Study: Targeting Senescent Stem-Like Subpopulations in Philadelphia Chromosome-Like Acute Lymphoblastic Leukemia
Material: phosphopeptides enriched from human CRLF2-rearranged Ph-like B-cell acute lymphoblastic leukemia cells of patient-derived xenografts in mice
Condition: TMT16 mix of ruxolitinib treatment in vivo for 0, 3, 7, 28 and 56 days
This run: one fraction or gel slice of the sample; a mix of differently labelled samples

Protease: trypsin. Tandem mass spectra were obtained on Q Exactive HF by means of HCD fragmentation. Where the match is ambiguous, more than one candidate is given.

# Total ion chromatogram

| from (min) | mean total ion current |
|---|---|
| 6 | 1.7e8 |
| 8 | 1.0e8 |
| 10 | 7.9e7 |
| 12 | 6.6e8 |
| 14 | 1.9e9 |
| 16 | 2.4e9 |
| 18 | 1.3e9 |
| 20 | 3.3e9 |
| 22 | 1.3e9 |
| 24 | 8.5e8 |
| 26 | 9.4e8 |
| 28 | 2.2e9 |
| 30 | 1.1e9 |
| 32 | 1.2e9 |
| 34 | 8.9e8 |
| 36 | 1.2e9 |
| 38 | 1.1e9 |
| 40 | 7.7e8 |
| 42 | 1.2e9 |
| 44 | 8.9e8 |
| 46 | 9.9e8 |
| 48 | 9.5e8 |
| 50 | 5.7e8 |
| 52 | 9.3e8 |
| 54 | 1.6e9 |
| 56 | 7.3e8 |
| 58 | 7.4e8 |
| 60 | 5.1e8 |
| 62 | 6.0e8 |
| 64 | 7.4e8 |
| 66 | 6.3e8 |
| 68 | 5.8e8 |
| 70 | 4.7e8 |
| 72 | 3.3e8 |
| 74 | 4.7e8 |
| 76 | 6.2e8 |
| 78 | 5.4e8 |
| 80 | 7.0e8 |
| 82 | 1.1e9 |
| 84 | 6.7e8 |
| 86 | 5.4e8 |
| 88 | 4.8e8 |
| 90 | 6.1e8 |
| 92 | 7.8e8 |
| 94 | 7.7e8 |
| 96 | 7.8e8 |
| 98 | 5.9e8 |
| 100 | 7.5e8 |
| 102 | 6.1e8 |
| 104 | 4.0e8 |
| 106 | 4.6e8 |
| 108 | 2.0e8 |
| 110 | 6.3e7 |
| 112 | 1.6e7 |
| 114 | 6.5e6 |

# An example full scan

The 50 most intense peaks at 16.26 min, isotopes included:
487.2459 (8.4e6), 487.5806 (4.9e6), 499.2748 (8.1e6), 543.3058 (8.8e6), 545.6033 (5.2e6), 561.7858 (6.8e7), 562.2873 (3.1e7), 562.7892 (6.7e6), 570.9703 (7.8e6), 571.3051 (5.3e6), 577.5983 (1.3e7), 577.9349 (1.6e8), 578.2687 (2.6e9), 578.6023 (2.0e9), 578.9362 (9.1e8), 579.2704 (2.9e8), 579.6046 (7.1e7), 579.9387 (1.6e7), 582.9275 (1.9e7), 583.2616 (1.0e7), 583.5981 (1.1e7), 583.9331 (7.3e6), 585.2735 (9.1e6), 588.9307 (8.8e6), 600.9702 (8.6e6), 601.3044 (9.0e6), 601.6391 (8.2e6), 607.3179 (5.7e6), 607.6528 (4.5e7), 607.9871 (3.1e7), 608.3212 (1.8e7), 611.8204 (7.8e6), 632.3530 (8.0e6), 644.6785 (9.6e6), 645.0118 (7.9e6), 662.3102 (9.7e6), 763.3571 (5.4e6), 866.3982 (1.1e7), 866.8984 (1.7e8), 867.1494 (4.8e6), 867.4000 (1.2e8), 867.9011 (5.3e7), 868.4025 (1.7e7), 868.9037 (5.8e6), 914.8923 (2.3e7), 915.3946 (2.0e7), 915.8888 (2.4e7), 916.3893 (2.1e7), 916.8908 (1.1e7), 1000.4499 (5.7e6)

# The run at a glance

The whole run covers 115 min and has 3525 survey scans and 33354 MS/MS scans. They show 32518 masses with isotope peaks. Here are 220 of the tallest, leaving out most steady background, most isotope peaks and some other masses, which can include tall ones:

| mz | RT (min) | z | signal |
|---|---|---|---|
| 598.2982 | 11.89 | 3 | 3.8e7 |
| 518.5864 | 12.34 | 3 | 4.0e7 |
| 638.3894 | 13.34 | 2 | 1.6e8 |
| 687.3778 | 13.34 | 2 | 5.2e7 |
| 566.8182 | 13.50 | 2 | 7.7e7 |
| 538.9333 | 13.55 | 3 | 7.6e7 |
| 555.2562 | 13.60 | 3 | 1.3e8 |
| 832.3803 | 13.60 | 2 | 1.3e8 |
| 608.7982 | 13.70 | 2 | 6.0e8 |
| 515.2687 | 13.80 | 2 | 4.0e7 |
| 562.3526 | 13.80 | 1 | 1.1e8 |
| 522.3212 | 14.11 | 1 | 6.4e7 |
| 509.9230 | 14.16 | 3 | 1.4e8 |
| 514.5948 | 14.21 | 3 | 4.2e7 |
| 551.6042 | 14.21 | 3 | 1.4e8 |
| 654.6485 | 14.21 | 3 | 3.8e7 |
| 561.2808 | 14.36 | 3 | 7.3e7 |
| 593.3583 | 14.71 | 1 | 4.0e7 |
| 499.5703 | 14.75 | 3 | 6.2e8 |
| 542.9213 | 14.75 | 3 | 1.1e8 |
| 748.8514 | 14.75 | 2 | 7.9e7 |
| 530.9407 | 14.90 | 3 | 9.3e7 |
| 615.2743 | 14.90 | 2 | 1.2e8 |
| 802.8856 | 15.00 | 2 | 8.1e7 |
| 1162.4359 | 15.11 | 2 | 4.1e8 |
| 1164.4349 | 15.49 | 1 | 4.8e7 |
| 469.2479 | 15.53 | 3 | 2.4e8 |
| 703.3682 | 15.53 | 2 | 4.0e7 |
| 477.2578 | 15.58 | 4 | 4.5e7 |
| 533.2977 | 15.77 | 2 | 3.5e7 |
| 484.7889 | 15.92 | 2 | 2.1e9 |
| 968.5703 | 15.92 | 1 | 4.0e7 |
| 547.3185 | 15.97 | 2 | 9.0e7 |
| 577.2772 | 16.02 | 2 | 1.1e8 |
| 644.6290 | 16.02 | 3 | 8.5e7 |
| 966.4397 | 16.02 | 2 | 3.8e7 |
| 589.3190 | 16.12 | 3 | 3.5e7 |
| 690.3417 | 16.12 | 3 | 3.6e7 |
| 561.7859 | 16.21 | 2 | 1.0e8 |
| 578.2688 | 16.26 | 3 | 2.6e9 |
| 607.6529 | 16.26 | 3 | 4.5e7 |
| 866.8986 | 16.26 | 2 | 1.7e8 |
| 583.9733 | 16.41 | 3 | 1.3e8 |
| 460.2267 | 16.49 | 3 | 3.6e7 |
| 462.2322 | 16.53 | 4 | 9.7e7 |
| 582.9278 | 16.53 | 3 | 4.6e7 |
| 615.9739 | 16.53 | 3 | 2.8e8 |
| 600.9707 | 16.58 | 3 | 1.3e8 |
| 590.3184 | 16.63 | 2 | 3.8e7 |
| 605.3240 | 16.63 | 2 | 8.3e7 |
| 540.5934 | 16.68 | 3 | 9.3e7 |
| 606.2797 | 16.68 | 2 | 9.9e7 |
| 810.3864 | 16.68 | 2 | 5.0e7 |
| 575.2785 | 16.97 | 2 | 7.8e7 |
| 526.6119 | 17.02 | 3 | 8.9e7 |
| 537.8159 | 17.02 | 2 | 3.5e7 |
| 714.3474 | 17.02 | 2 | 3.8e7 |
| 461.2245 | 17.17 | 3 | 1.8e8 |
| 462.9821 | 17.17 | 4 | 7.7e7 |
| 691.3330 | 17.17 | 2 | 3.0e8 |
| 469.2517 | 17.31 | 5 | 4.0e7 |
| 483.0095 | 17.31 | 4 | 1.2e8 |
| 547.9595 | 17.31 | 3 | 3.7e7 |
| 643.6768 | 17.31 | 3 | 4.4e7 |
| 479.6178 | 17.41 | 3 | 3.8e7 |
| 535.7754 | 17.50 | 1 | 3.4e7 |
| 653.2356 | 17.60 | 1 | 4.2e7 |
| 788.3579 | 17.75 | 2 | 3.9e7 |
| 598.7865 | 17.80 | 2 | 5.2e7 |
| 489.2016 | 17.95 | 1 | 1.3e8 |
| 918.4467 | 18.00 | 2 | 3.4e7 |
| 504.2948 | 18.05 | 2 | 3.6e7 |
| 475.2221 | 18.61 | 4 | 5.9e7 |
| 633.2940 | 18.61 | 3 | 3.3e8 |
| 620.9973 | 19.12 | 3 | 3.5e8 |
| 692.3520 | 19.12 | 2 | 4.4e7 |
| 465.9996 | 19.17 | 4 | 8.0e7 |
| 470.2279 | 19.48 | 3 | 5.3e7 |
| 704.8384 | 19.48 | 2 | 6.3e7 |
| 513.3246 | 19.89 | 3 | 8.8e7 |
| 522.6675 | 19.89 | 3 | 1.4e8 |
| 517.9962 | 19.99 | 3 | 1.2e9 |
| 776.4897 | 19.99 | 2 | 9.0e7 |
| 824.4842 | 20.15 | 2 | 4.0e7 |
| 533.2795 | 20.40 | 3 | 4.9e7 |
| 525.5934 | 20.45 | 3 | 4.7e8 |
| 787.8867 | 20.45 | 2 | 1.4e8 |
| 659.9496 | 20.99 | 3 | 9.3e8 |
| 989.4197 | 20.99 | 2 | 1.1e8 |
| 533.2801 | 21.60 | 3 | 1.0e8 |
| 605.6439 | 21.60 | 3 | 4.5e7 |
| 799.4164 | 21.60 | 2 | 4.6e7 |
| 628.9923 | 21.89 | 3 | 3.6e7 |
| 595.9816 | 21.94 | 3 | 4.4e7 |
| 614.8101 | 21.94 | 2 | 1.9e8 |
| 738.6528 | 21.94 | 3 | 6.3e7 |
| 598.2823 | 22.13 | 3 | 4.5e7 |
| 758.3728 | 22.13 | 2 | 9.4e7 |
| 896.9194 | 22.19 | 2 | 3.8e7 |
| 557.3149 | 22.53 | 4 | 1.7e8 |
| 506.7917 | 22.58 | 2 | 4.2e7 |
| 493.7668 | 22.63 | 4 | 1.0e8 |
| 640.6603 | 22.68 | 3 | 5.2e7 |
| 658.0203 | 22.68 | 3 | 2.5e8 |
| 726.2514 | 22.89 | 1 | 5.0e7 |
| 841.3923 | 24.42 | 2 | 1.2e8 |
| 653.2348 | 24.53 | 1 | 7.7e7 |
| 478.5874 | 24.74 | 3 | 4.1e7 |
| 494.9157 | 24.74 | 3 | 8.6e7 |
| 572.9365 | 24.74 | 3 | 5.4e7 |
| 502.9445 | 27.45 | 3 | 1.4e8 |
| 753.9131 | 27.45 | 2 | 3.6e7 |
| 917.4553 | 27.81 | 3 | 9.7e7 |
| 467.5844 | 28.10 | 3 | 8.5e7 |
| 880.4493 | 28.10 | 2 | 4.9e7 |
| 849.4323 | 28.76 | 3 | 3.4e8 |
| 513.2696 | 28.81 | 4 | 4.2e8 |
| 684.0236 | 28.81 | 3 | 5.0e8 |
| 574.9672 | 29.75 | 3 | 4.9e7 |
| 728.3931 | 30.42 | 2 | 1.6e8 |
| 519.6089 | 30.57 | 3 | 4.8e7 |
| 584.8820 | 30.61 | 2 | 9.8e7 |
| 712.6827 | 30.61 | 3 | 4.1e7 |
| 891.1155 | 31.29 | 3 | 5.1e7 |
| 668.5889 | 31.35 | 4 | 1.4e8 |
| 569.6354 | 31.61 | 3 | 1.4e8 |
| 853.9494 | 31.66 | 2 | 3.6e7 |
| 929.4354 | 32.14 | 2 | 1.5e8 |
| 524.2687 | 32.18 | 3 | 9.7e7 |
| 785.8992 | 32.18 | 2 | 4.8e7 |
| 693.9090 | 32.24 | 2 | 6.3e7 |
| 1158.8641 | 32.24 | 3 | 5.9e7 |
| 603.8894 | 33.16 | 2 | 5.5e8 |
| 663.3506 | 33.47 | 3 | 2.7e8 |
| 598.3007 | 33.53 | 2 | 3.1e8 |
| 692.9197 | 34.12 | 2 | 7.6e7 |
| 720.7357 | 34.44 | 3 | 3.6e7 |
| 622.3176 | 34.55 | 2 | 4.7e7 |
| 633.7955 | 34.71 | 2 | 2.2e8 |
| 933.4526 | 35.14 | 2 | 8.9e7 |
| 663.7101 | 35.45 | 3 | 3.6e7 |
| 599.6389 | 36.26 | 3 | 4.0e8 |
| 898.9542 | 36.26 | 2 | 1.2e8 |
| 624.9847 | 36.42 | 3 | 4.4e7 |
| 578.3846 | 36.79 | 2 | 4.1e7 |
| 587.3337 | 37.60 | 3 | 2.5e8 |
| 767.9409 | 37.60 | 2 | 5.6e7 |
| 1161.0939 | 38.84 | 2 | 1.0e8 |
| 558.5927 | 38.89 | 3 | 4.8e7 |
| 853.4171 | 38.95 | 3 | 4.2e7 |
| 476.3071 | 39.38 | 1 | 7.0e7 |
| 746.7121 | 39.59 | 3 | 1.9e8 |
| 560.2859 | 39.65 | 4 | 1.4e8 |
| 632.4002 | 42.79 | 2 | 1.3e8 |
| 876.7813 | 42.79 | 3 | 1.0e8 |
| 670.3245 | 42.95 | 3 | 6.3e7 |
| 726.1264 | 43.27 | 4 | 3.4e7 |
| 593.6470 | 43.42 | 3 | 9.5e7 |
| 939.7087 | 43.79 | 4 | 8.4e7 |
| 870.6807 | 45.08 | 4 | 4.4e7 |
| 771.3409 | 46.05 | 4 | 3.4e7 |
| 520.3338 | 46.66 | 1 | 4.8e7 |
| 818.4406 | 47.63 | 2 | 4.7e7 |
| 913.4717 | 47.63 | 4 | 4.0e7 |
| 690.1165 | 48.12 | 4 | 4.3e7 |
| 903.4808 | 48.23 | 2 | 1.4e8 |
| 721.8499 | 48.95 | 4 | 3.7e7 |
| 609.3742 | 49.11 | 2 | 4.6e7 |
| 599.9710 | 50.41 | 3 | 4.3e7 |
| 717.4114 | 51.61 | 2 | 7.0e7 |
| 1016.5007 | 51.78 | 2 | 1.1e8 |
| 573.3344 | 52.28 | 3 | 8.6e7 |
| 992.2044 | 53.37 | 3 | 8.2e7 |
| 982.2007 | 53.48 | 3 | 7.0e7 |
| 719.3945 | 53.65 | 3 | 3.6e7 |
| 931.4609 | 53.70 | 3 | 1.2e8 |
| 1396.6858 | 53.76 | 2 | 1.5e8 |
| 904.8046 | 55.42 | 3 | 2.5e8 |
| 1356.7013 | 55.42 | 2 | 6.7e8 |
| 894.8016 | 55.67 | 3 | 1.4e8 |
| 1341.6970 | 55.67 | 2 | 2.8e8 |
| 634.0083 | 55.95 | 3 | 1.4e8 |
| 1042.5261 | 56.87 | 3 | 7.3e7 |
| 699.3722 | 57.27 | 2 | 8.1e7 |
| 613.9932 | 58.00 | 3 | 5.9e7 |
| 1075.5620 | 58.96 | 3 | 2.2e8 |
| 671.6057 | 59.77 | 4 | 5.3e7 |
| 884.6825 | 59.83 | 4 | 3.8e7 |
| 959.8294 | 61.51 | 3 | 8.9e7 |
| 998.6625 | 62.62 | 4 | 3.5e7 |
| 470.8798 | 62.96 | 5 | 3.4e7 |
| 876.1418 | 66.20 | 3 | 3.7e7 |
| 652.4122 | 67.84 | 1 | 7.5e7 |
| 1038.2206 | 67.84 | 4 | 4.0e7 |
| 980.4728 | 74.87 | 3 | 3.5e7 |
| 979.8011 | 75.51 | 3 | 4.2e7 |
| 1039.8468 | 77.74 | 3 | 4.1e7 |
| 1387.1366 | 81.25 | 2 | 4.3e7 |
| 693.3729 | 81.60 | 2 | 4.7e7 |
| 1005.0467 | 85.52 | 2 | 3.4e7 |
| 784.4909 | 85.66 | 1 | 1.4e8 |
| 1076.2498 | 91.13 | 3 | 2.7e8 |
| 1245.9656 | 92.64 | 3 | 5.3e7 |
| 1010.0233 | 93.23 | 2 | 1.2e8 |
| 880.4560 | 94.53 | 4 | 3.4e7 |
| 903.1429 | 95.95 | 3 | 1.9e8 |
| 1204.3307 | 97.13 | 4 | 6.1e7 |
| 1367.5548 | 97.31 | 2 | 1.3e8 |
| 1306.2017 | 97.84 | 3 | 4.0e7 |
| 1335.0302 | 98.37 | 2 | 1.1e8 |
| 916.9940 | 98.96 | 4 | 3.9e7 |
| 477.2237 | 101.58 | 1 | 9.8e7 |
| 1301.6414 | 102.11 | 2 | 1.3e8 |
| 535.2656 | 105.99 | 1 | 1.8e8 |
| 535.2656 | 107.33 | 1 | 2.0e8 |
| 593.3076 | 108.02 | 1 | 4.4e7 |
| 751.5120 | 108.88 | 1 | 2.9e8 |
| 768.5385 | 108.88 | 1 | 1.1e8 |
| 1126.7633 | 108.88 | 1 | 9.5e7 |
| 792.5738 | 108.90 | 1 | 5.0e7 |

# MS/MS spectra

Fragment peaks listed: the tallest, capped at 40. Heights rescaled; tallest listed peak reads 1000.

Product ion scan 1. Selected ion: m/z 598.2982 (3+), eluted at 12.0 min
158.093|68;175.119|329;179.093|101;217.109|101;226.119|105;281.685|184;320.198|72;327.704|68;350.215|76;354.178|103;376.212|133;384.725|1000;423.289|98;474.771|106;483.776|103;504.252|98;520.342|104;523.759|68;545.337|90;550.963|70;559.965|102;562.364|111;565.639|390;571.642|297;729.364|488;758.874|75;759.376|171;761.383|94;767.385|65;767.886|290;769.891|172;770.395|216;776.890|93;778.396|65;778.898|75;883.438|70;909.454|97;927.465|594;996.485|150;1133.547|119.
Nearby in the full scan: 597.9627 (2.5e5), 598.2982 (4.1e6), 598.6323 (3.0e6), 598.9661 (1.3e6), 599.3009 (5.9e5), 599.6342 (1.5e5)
First choice: (tmtpro)-TRHS(ph)PTPQQSNR
Probability: 99%
Peak labels: {"384.725": "b4-H3PO4²⁺", "927.465": "y8", "729.364": "y6", "565.639": "precursor-H3PO4³⁺", "175.119": "y1", "281.685": "b2²⁺", "996.485": "y9-H3PO4", "1133.547": "y10-H3PO4", "562.364": "b2", "226.119": "int(PQ)", "354.178": "int(PQQ)", "483.776": "b6-H3PO4²⁺", "504.252": "y4", "909.454": "y8-H2O", "545.337": "b2-NH3", "350.215": "b3²⁺", "158.093": "y1-NH3", "523.759": "b6-H2O²⁺"}

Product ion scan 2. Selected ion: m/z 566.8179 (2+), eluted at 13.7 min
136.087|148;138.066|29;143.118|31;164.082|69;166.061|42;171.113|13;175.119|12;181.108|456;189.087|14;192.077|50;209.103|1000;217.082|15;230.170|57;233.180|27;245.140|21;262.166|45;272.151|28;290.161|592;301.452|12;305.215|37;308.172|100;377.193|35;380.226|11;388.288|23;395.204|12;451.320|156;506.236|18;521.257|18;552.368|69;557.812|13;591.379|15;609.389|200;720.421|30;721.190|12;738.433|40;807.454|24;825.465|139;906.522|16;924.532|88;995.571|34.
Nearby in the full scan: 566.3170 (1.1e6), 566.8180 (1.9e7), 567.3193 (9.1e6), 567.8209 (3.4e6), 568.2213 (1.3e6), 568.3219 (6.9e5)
First choice: HAVSEGTK(tmtpro)
Probability: 99%
Peak labels: {"209.103": "b2", "290.161": "b3-H2O", "181.108": "a2", "609.389": "y3", "451.320": "y1", "825.465": "y5", "308.172": "b3", "924.532": "y6", "552.368": "y2", "738.433": "y4", "305.215": "cleaved tag", "377.193": "b4-H2O", "995.571": "y7", "143.118": "int(AV-CO)", "720.421": "y4-H2O", "807.454": "y5-H2O", "506.236": "b5-H2O", "906.522": "y6-H2O", "217.082": "int(SE)", "591.379": "y3-H2O", "189.087": "int(SE-CO)", "171.113": "int(AV)", "557.812": "precursor-H2O²⁺", "395.204": "b4"}

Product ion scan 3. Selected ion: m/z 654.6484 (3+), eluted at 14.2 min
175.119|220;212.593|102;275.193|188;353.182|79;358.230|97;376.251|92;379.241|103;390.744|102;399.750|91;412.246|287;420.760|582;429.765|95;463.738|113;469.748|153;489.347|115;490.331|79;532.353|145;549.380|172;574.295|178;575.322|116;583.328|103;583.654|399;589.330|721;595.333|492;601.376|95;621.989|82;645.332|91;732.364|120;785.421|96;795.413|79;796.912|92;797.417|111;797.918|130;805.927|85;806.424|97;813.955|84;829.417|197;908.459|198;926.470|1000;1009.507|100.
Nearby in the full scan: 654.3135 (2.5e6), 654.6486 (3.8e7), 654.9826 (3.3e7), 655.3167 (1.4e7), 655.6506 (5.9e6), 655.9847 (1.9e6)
First choice: (tmtpro)-ARS(ph)RT(ph)PPSAPSQSR
Probability: 99%
Peak labels: {"926.470": "y9", "175.119": "y1", "908.459": "y9-H2O", "829.417": "y8", "574.295": "y5", "469.748": "b5-H3PO4²⁺", "532.353": "b2", "732.364": "y7", "463.738": "y9²⁺", "379.241": "b4-H3PO4²⁺", "1009.507": "y10-H3PO4", "601.376": "b3-H3PO4", "376.251": "b1", "645.332": "y6", "621.989": "precursor-H3PO4³⁺", "353.182": "int(PPSA)"}

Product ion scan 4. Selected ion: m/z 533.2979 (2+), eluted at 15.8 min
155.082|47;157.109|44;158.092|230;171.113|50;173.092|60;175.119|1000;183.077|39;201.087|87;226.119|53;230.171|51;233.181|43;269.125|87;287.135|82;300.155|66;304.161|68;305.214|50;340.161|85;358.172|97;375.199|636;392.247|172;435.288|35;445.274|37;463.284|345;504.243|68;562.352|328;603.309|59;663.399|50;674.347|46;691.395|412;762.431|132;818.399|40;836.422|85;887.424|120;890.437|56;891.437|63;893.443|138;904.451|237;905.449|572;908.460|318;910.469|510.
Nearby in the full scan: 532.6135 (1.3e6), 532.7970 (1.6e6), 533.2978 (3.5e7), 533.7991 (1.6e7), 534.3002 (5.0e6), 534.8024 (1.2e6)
First choice: (tmtpro)-SAVEAER
Probability: 99%
Peak labels: {"175.119": "y1", "375.199": "y3", "691.395": "b4", "463.284": "b2", "562.352": "b3", "158.092": "y1-NH3", "392.247": "b1", "762.431": "b5", "358.172": "y3-NH3", "201.087": "int(EA)", "287.135": "y2-NH3", "504.243": "y4", "304.161": "y2", "300.155": "int(AVE)", "173.092": "int(EA-CO)", "603.309": "y5", "171.113": "int(AV)", "305.214": "cleaved tag", "663.399": "a4", "674.347": "y6", "157.109": "y1-H2O", "183.077": "int(EA-H2O)", "445.274": "b2-H2O", "435.288": "a2"}

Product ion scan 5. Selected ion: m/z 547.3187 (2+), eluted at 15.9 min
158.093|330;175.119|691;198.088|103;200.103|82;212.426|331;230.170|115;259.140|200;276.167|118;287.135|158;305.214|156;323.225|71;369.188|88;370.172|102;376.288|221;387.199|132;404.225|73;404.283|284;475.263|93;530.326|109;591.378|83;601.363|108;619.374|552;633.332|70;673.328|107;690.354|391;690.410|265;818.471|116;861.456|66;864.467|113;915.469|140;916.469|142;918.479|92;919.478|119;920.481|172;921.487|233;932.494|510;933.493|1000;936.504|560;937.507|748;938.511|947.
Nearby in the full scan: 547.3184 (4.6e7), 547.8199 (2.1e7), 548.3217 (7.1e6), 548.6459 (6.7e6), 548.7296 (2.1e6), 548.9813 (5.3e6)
First choice: (tmtpro)-VGSAAQTR
Probability: 99%
Peak labels: {"175.119": "y1", "619.374": "b4", "690.354": "y7", "158.093": "y1-NH3", "404.283": "b1", "690.410": "b5", "376.288": "a1", "259.140": "y2-NH3", "287.135": "int(GSAA)", "305.214": "cleaved tag", "387.199": "y3-NH3", "276.167": "y2", "818.471": "b6", "530.326": "b3-H2O", "601.363": "b4-H2O", "673.328": "y7-NH3", "475.263": "y4", "591.378": "a4", "404.225": "y3", "633.332": "y6"}

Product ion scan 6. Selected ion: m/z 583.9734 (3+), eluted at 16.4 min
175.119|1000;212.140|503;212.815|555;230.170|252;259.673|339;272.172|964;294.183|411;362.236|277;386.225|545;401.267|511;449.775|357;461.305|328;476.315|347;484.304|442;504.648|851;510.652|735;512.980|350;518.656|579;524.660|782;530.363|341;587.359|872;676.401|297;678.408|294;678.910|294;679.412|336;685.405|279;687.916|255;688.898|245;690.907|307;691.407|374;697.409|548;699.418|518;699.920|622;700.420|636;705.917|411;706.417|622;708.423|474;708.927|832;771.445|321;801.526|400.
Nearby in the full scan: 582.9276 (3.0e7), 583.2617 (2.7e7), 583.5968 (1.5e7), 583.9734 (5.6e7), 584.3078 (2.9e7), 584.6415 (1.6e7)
First choice: (tmtpro)-GRS(ph)PS(ph)PK(tmtpro)PR
Probability: 99%
Peak labels: {"175.119": "y1", "272.172": "y2", "587.359": "b3-H3PO4", "401.267": "y4²⁺", "484.304": "y6-H3PO4²⁺", "294.183": "b3-H3PO4²⁺", "801.526": "y4", "259.673": "b2²⁺", "362.236": "b1"}

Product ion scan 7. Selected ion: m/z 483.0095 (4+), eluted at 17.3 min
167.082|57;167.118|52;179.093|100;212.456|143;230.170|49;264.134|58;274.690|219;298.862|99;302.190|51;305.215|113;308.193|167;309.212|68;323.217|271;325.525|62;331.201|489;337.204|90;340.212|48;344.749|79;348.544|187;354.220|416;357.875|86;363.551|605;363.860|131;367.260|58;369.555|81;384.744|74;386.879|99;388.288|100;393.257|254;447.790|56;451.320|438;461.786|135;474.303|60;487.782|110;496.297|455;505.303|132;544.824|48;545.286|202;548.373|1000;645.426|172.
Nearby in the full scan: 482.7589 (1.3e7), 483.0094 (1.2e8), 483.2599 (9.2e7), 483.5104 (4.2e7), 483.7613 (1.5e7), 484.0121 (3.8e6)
First choice: (tmtpro)-RRVS(ph)HS(ph)PPPK(tmtpro)
Probability: 99%
Peak labels: {"548.373": "y2", "451.320": "y1", "323.217": "y3²⁺", "393.257": "b4-H3PO4²⁺", "274.690": "y2²⁺", "545.286": "b6-H3PO4²⁺", "645.426": "y3", "461.786": "b5-H3PO4²⁺", "305.215": "cleaved tag", "309.212": "b2²⁺"}

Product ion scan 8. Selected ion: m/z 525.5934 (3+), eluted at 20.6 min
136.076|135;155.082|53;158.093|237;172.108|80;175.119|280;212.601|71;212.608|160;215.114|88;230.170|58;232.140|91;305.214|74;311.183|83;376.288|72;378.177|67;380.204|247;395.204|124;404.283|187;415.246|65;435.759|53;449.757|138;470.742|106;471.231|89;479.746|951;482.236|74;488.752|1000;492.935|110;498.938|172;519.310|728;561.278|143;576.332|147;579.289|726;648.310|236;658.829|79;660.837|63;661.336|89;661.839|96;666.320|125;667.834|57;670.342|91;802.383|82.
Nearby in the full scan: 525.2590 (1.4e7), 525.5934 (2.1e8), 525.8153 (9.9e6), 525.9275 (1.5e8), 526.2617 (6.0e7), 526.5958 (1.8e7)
First choice: (tmtpro)-VDGPRS(ph)PSYGR
Probability: 99%
Peak labels: {"479.746": "y9-H3PO4²⁺", "519.310": "b2", "579.289": "y5", "175.119": "y1", "158.093": "y1-NH3", "648.310": "y6-H3PO4", "404.283": "b1", "576.332": "b3", "561.278": "y5-H2O", "449.757": "b6-H3PO4²⁺", "136.076": "imm(Y)", "395.204": "y3", "492.935": "precursor-H3PO4³⁺", "232.140": "y2", "215.114": "y2-NH3", "311.183": "int(GPR)", "305.214": "cleaved tag", "482.236": "y4", "376.288": "a1", "378.177": "y3-NH3", "415.246": "b5²⁺", "155.082": "int(GP)"}

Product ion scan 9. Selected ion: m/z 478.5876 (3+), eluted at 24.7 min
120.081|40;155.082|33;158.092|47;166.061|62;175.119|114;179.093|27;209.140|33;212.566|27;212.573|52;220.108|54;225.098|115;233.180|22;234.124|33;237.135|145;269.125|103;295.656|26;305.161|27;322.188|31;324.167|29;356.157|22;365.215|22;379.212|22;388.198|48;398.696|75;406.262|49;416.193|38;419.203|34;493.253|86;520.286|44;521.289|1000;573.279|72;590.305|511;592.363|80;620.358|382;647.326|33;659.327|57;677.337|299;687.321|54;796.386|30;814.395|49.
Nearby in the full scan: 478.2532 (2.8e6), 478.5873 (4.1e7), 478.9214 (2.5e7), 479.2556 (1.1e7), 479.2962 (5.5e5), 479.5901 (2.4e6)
First choice: (tmtpro)-TDVHSPGNFR
Probability: 99%
Peak labels: {"521.289": "b2", "590.305": "y5", "620.358": "b3", "677.337": "y6", "237.135": "int(VH)", "225.098": "int(HS)", "175.119": "y1", "269.125": "int(PGN)", "493.253": "y4", "592.363": "a3", "398.696": "y7-H2O²⁺", "573.279": "y5-NH3", "659.327": "y6-H2O", "814.395": "y7", "406.262": "b1", "158.092": "y1-NH3", "120.081": "imm(F)", "416.193": "int(PGNF)", "419.203": "y3-NH3", "209.140": "int(VH-CO)", "155.082": "int(PG)", "322.188": "y2", "796.386": "y7-H2O", "324.167": "int(VHS)", "305.161": "y2-NH3", "295.656": "y5²⁺", "379.212": "b4²⁺", "356.157": "int(SPGN)"}

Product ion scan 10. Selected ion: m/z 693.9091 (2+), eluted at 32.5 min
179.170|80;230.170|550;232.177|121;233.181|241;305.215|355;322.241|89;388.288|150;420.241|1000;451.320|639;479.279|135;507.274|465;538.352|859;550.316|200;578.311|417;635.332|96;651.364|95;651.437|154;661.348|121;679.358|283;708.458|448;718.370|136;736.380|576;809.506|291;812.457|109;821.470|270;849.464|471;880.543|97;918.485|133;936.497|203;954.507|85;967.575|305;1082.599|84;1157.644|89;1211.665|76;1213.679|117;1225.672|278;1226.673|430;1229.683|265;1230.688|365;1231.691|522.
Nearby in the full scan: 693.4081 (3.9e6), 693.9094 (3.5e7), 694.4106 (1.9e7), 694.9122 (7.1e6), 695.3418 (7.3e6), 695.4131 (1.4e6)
First choice: (tmtpro)-DSATGLSK(tmtpro)
Probability: 99%
Peak labels: {"420.241": "b1", "538.352": "y2", "451.320": "y1", "736.380": "b5", "849.464": "b6", "507.274": "b2", "708.458": "y4", "578.311": "b3", "305.215": "cleaved tag", "967.575": "y7", "809.506": "y5", "679.358": "b4", "821.470": "a6", "936.497": "b7", "550.316": "a3", "651.437": "y3", "718.370": "b5-H2O", "479.279": "a2", "918.485": "b7-H2O", "661.348": "b4-H2O", "880.543": "y6", "651.364": "a4"}

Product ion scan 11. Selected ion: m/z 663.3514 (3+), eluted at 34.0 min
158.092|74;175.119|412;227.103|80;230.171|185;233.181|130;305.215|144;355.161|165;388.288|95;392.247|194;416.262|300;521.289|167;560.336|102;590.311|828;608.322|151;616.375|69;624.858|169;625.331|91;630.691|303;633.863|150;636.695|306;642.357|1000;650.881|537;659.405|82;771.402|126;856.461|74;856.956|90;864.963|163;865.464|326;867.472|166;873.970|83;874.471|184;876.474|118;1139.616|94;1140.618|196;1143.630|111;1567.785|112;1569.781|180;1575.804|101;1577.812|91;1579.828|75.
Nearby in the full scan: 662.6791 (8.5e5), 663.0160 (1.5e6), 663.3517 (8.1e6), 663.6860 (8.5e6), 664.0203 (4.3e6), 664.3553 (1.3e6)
First choice: (tmtpro)-SES(ph)PK(tmtpro)EPEQLR
Probability: 99%
Peak labels: {"642.357": "y5", "590.311": "b3-H3PO4", "650.881": "y8²⁺", "175.119": "y1", "630.691": "precursor-H3PO4³⁺", "416.262": "y3", "392.247": "b1", "624.858": "b6-H3PO4²⁺", "521.289": "b2", "355.161": "int(PEQ)", "305.215": "cleaved tag", "771.402": "y6", "560.336": "b5-H3PO4²⁺", "625.331": "y5-NH3", "659.405": "int(PK(tmtpro)E)", "227.103": "int(EP)", "158.092": "y1-NH3"}

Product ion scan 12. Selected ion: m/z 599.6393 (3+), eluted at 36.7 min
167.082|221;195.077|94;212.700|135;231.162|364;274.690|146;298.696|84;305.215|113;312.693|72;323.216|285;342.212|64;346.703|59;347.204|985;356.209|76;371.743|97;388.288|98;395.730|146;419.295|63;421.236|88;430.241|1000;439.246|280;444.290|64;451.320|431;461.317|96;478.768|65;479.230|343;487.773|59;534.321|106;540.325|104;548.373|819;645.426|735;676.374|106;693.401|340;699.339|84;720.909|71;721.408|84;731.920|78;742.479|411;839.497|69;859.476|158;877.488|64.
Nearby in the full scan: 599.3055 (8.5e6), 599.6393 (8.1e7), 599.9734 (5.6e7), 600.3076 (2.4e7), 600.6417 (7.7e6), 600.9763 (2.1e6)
First choice: (tmtpro)-RYS(ph)PS(ph)PPPK(tmtpro)
Probability: 99%
Peak labels: {"347.204": "b3-H3PO4²⁺", "548.373": "y2", "645.426": "y3", "451.320": "y1", "742.479": "y4", "231.162": "b1²⁺", "479.230": "b5-H3PO4²⁺", "693.401": "b3-H3PO4", "323.216": "y3²⁺", "395.730": "b4-H3PO4²⁺", "274.690": "y2²⁺", "305.215": "cleaved tag", "371.743": "y4²⁺", "461.317": "b1", "312.693": "b2²⁺"}

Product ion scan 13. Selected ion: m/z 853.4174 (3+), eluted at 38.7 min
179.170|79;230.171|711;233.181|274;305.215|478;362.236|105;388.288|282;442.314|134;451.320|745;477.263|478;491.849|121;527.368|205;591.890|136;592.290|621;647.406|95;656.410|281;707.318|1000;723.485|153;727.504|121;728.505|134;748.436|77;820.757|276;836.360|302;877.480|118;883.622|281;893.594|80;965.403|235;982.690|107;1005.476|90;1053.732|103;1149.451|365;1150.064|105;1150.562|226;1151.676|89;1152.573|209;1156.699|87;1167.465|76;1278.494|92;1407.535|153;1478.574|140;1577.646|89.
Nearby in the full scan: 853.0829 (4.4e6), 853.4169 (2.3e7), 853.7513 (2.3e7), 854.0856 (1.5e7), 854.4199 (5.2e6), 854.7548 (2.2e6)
First choice: (tmtpro)-GDDDEES(ph)DEEAVK(tmtpro)K(tmtpro)
Probability: 99%
Peak labels: {"707.318": "b4", "451.320": "y1", "592.290": "b3", "305.215": "cleaved tag", "477.263": "b2", "1149.451": "b8-H3PO4", "836.360": "b5", "883.622": "y2", "656.410": "y6²⁺", "820.757": "precursor-H3PO4³⁺", "965.403": "b6", "527.368": "y4²⁺", "1407.535": "b10-H3PO4", "1478.574": "b11-H3PO4", "591.890": "y5²⁺", "442.314": "y2²⁺", "491.849": "y3²⁺", "877.480": "y10-H3PO4²⁺", "982.690": "y3", "362.236": "b1", "1053.732": "y4", "647.406": "y6-H2O²⁺", "1278.494": "b9-H3PO4", "1005.476": "b13-H3PO4²⁺", "1577.646": "b12-H3PO4", "748.436": "y8-H3PO4²⁺"}

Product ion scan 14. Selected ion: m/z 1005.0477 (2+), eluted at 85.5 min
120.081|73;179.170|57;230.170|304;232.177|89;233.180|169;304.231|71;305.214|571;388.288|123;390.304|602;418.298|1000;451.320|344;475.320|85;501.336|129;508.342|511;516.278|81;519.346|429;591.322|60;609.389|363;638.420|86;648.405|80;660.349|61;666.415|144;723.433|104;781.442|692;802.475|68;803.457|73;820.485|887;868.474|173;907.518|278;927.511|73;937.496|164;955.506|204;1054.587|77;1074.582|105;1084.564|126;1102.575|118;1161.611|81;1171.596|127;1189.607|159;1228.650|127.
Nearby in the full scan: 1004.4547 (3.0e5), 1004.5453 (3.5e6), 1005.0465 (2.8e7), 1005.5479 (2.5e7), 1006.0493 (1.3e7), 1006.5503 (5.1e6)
First choice: (tmtpro)-LTFDSSFSPNTGK(tmtpro)
Probability: 99%
Peak labels: {"418.298": "b1", "820.485": "y5", "781.442": "b4", "390.304": "a1", "305.214": "cleaved tag", "508.342": "y2", "519.346": "b2", "609.389": "y3", "451.320": "y1", "907.518": "y6", "955.506": "b6", "868.474": "b5", "937.496": "b6-H2O", "1189.607": "b8", "666.415": "b3", "501.336": "b2-H2O", "1171.596": "b8-H2O", "1228.650": "y9", "1084.564": "b7-H2O", "1102.575": "b7", "1074.582": "a7", "723.433": "y4", "638.420": "a3", "1161.611": "a8", "648.405": "b3-H2O", "1054.587": "y7", "927.511": "a6", "803.457": "y5-NH3", "120.081": "imm(F)", "802.475": "y5-H2O"}

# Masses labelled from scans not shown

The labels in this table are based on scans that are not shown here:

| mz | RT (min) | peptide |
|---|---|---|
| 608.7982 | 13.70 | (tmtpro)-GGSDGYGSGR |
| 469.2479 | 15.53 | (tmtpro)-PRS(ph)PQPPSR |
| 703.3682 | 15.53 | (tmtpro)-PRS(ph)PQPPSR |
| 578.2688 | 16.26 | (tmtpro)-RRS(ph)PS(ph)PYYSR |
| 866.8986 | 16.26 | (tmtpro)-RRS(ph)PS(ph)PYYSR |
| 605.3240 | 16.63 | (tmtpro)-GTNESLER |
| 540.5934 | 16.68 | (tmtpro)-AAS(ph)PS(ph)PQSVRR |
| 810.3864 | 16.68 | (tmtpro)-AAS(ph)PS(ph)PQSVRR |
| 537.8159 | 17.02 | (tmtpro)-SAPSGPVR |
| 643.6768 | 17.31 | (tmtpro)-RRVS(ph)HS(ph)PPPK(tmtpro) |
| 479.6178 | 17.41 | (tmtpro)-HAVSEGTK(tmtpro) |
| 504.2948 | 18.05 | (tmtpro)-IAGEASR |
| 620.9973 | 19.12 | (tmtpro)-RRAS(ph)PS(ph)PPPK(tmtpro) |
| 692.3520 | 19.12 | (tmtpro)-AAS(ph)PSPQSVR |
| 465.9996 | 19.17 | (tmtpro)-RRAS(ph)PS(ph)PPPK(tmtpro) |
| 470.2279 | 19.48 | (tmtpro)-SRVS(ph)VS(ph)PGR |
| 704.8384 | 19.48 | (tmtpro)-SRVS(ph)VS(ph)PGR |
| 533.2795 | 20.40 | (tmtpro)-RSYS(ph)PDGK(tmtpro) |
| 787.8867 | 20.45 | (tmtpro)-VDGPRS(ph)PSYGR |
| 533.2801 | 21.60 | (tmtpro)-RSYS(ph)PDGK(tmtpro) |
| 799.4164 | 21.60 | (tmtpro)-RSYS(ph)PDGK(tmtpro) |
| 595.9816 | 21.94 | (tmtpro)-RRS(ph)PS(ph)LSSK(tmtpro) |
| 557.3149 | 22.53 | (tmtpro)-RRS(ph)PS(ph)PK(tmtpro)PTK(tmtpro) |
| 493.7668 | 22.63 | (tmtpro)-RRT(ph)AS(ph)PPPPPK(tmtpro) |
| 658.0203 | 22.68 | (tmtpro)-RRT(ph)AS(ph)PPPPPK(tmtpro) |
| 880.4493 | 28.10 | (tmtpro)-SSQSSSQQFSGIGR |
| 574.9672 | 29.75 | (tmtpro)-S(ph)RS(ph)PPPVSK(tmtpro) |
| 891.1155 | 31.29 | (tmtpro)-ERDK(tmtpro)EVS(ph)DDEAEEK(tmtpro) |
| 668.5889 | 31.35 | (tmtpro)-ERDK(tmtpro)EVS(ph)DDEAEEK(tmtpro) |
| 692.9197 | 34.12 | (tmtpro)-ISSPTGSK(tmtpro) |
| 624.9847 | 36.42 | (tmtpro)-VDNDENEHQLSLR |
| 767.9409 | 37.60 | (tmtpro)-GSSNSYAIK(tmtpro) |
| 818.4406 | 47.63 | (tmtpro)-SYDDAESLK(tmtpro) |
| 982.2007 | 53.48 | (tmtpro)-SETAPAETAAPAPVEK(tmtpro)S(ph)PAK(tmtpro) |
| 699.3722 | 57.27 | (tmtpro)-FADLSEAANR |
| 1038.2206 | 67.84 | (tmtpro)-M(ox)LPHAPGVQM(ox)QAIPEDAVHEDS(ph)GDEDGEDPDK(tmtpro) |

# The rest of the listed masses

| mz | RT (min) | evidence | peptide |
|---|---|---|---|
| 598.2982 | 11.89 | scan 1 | (tmtpro)-TRHS(ph)PTPQQSNR |
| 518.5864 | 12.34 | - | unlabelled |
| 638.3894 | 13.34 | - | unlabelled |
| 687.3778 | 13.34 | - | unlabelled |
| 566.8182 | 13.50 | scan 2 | HAVSEGTK(tmtpro) |
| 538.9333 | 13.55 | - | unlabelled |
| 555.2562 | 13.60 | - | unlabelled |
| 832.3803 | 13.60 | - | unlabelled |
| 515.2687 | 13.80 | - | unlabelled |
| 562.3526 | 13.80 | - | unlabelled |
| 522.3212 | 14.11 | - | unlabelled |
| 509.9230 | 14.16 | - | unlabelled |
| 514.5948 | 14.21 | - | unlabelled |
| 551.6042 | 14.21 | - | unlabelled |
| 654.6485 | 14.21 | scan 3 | (tmtpro)-ARS(ph)RT(ph)PPSAPSQSR |
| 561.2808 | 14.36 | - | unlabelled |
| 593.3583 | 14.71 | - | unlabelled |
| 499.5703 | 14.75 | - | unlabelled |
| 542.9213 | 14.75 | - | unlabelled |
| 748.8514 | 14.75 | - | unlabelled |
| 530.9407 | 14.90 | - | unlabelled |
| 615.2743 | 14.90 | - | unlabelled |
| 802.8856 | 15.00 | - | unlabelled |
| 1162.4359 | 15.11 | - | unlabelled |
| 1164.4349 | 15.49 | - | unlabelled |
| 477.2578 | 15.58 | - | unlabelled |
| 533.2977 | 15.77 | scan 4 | (tmtpro)-SAVEAER |
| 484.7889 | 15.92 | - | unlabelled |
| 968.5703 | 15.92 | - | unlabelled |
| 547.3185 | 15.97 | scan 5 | (tmtpro)-VGSAAQTR |
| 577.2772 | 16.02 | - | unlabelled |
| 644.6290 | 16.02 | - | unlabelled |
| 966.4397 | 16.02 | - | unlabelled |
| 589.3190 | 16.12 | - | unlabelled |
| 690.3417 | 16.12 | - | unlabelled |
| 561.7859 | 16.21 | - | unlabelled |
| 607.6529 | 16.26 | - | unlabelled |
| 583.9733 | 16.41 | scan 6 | (tmtpro)-GRS(ph)PS(ph)PK(tmtpro)PR |
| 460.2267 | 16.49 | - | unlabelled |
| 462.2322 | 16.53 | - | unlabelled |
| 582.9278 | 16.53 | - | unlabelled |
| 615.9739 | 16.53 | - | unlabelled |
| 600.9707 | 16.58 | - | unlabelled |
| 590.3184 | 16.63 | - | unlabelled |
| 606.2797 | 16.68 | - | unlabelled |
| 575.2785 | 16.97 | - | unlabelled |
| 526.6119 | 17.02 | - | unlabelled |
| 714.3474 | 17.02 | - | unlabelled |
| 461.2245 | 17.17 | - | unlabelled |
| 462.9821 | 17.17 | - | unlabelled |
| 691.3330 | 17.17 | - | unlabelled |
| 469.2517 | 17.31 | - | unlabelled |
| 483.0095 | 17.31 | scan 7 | (tmtpro)-RRVS(ph)HS(ph)PPPK(tmtpro) |
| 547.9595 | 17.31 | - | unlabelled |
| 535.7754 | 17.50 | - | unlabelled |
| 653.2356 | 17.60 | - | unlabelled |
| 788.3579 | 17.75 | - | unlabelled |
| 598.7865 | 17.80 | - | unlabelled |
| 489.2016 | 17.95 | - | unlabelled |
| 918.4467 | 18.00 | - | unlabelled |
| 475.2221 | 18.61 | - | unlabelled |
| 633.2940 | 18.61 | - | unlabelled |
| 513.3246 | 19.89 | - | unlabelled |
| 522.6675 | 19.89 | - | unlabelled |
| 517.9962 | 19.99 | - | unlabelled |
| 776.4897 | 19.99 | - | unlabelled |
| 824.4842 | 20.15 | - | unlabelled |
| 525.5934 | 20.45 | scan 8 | (tmtpro)-VDGPRS(ph)PSYGR |
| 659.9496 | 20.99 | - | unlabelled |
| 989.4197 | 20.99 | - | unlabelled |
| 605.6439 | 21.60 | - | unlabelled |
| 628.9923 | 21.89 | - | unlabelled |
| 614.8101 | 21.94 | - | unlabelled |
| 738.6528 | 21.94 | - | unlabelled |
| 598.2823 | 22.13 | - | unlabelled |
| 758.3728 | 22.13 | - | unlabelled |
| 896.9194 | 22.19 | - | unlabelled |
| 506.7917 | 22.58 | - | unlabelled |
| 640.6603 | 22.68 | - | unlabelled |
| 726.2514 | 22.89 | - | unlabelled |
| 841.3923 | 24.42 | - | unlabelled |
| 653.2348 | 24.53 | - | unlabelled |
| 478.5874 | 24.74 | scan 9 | (tmtpro)-TDVHSPGNFR |
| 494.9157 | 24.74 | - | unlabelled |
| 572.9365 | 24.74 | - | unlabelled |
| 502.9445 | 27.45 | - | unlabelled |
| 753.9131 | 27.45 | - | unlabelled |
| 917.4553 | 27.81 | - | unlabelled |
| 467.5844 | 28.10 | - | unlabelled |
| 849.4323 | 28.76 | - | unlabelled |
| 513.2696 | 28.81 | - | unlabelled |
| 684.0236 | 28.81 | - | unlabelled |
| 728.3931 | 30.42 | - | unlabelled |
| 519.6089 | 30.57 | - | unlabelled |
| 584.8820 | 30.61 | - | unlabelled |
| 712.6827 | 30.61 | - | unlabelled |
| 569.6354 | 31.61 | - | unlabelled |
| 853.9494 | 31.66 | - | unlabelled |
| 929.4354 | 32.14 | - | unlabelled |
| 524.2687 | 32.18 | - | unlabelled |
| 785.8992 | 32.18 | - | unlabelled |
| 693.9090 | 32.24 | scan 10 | (tmtpro)-DSATGLSK(tmtpro) |
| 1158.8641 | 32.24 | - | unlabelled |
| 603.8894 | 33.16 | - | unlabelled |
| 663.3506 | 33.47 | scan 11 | (tmtpro)-SES(ph)PK(tmtpro)EPEQLR |
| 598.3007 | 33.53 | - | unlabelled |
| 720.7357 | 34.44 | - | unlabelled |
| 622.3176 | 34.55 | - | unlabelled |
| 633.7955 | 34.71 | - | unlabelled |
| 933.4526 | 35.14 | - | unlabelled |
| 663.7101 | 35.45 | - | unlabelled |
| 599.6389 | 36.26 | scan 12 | (tmtpro)-RYS(ph)PS(ph)PPPK(tmtpro) |
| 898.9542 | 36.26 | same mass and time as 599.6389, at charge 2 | (tmtpro)-RYS(ph)PS(ph)PPPK(tmtpro) |
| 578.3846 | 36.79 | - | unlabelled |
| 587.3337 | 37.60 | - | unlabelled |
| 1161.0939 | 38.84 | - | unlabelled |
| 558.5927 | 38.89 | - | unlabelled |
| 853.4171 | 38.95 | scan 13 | (tmtpro)-GDDDEES(ph)DEEAVK(tmtpro)K(tmtpro) |
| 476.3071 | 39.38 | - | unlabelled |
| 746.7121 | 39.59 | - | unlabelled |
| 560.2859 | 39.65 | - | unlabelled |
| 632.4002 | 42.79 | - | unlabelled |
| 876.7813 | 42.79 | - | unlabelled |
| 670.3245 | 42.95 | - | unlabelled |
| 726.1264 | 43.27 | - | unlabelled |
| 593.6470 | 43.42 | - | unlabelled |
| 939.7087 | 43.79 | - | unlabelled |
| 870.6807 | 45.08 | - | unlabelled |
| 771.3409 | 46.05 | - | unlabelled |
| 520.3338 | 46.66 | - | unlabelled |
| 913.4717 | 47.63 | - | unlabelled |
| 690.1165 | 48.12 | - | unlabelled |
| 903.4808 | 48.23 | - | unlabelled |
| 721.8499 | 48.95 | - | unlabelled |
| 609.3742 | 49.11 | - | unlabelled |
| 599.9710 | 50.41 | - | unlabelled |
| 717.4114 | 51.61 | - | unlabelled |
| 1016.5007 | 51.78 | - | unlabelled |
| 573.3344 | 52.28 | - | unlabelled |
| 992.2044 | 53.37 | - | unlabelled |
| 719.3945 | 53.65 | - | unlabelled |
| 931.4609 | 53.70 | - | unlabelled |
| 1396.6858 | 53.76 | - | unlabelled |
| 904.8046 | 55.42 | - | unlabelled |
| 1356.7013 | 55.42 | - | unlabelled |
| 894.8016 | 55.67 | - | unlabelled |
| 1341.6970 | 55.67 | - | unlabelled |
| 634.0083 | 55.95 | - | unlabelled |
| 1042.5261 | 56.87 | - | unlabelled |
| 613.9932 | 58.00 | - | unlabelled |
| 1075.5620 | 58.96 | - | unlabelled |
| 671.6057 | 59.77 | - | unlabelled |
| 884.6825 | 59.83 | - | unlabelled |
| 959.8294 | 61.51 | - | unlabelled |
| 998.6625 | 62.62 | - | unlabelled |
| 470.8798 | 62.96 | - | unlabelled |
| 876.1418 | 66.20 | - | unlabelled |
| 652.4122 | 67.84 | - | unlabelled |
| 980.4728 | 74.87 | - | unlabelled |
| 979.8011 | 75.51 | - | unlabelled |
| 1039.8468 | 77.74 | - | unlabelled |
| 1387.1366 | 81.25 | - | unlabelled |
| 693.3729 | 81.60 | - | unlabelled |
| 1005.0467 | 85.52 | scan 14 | (tmtpro)-LTFDSSFSPNTGK(tmtpro) |
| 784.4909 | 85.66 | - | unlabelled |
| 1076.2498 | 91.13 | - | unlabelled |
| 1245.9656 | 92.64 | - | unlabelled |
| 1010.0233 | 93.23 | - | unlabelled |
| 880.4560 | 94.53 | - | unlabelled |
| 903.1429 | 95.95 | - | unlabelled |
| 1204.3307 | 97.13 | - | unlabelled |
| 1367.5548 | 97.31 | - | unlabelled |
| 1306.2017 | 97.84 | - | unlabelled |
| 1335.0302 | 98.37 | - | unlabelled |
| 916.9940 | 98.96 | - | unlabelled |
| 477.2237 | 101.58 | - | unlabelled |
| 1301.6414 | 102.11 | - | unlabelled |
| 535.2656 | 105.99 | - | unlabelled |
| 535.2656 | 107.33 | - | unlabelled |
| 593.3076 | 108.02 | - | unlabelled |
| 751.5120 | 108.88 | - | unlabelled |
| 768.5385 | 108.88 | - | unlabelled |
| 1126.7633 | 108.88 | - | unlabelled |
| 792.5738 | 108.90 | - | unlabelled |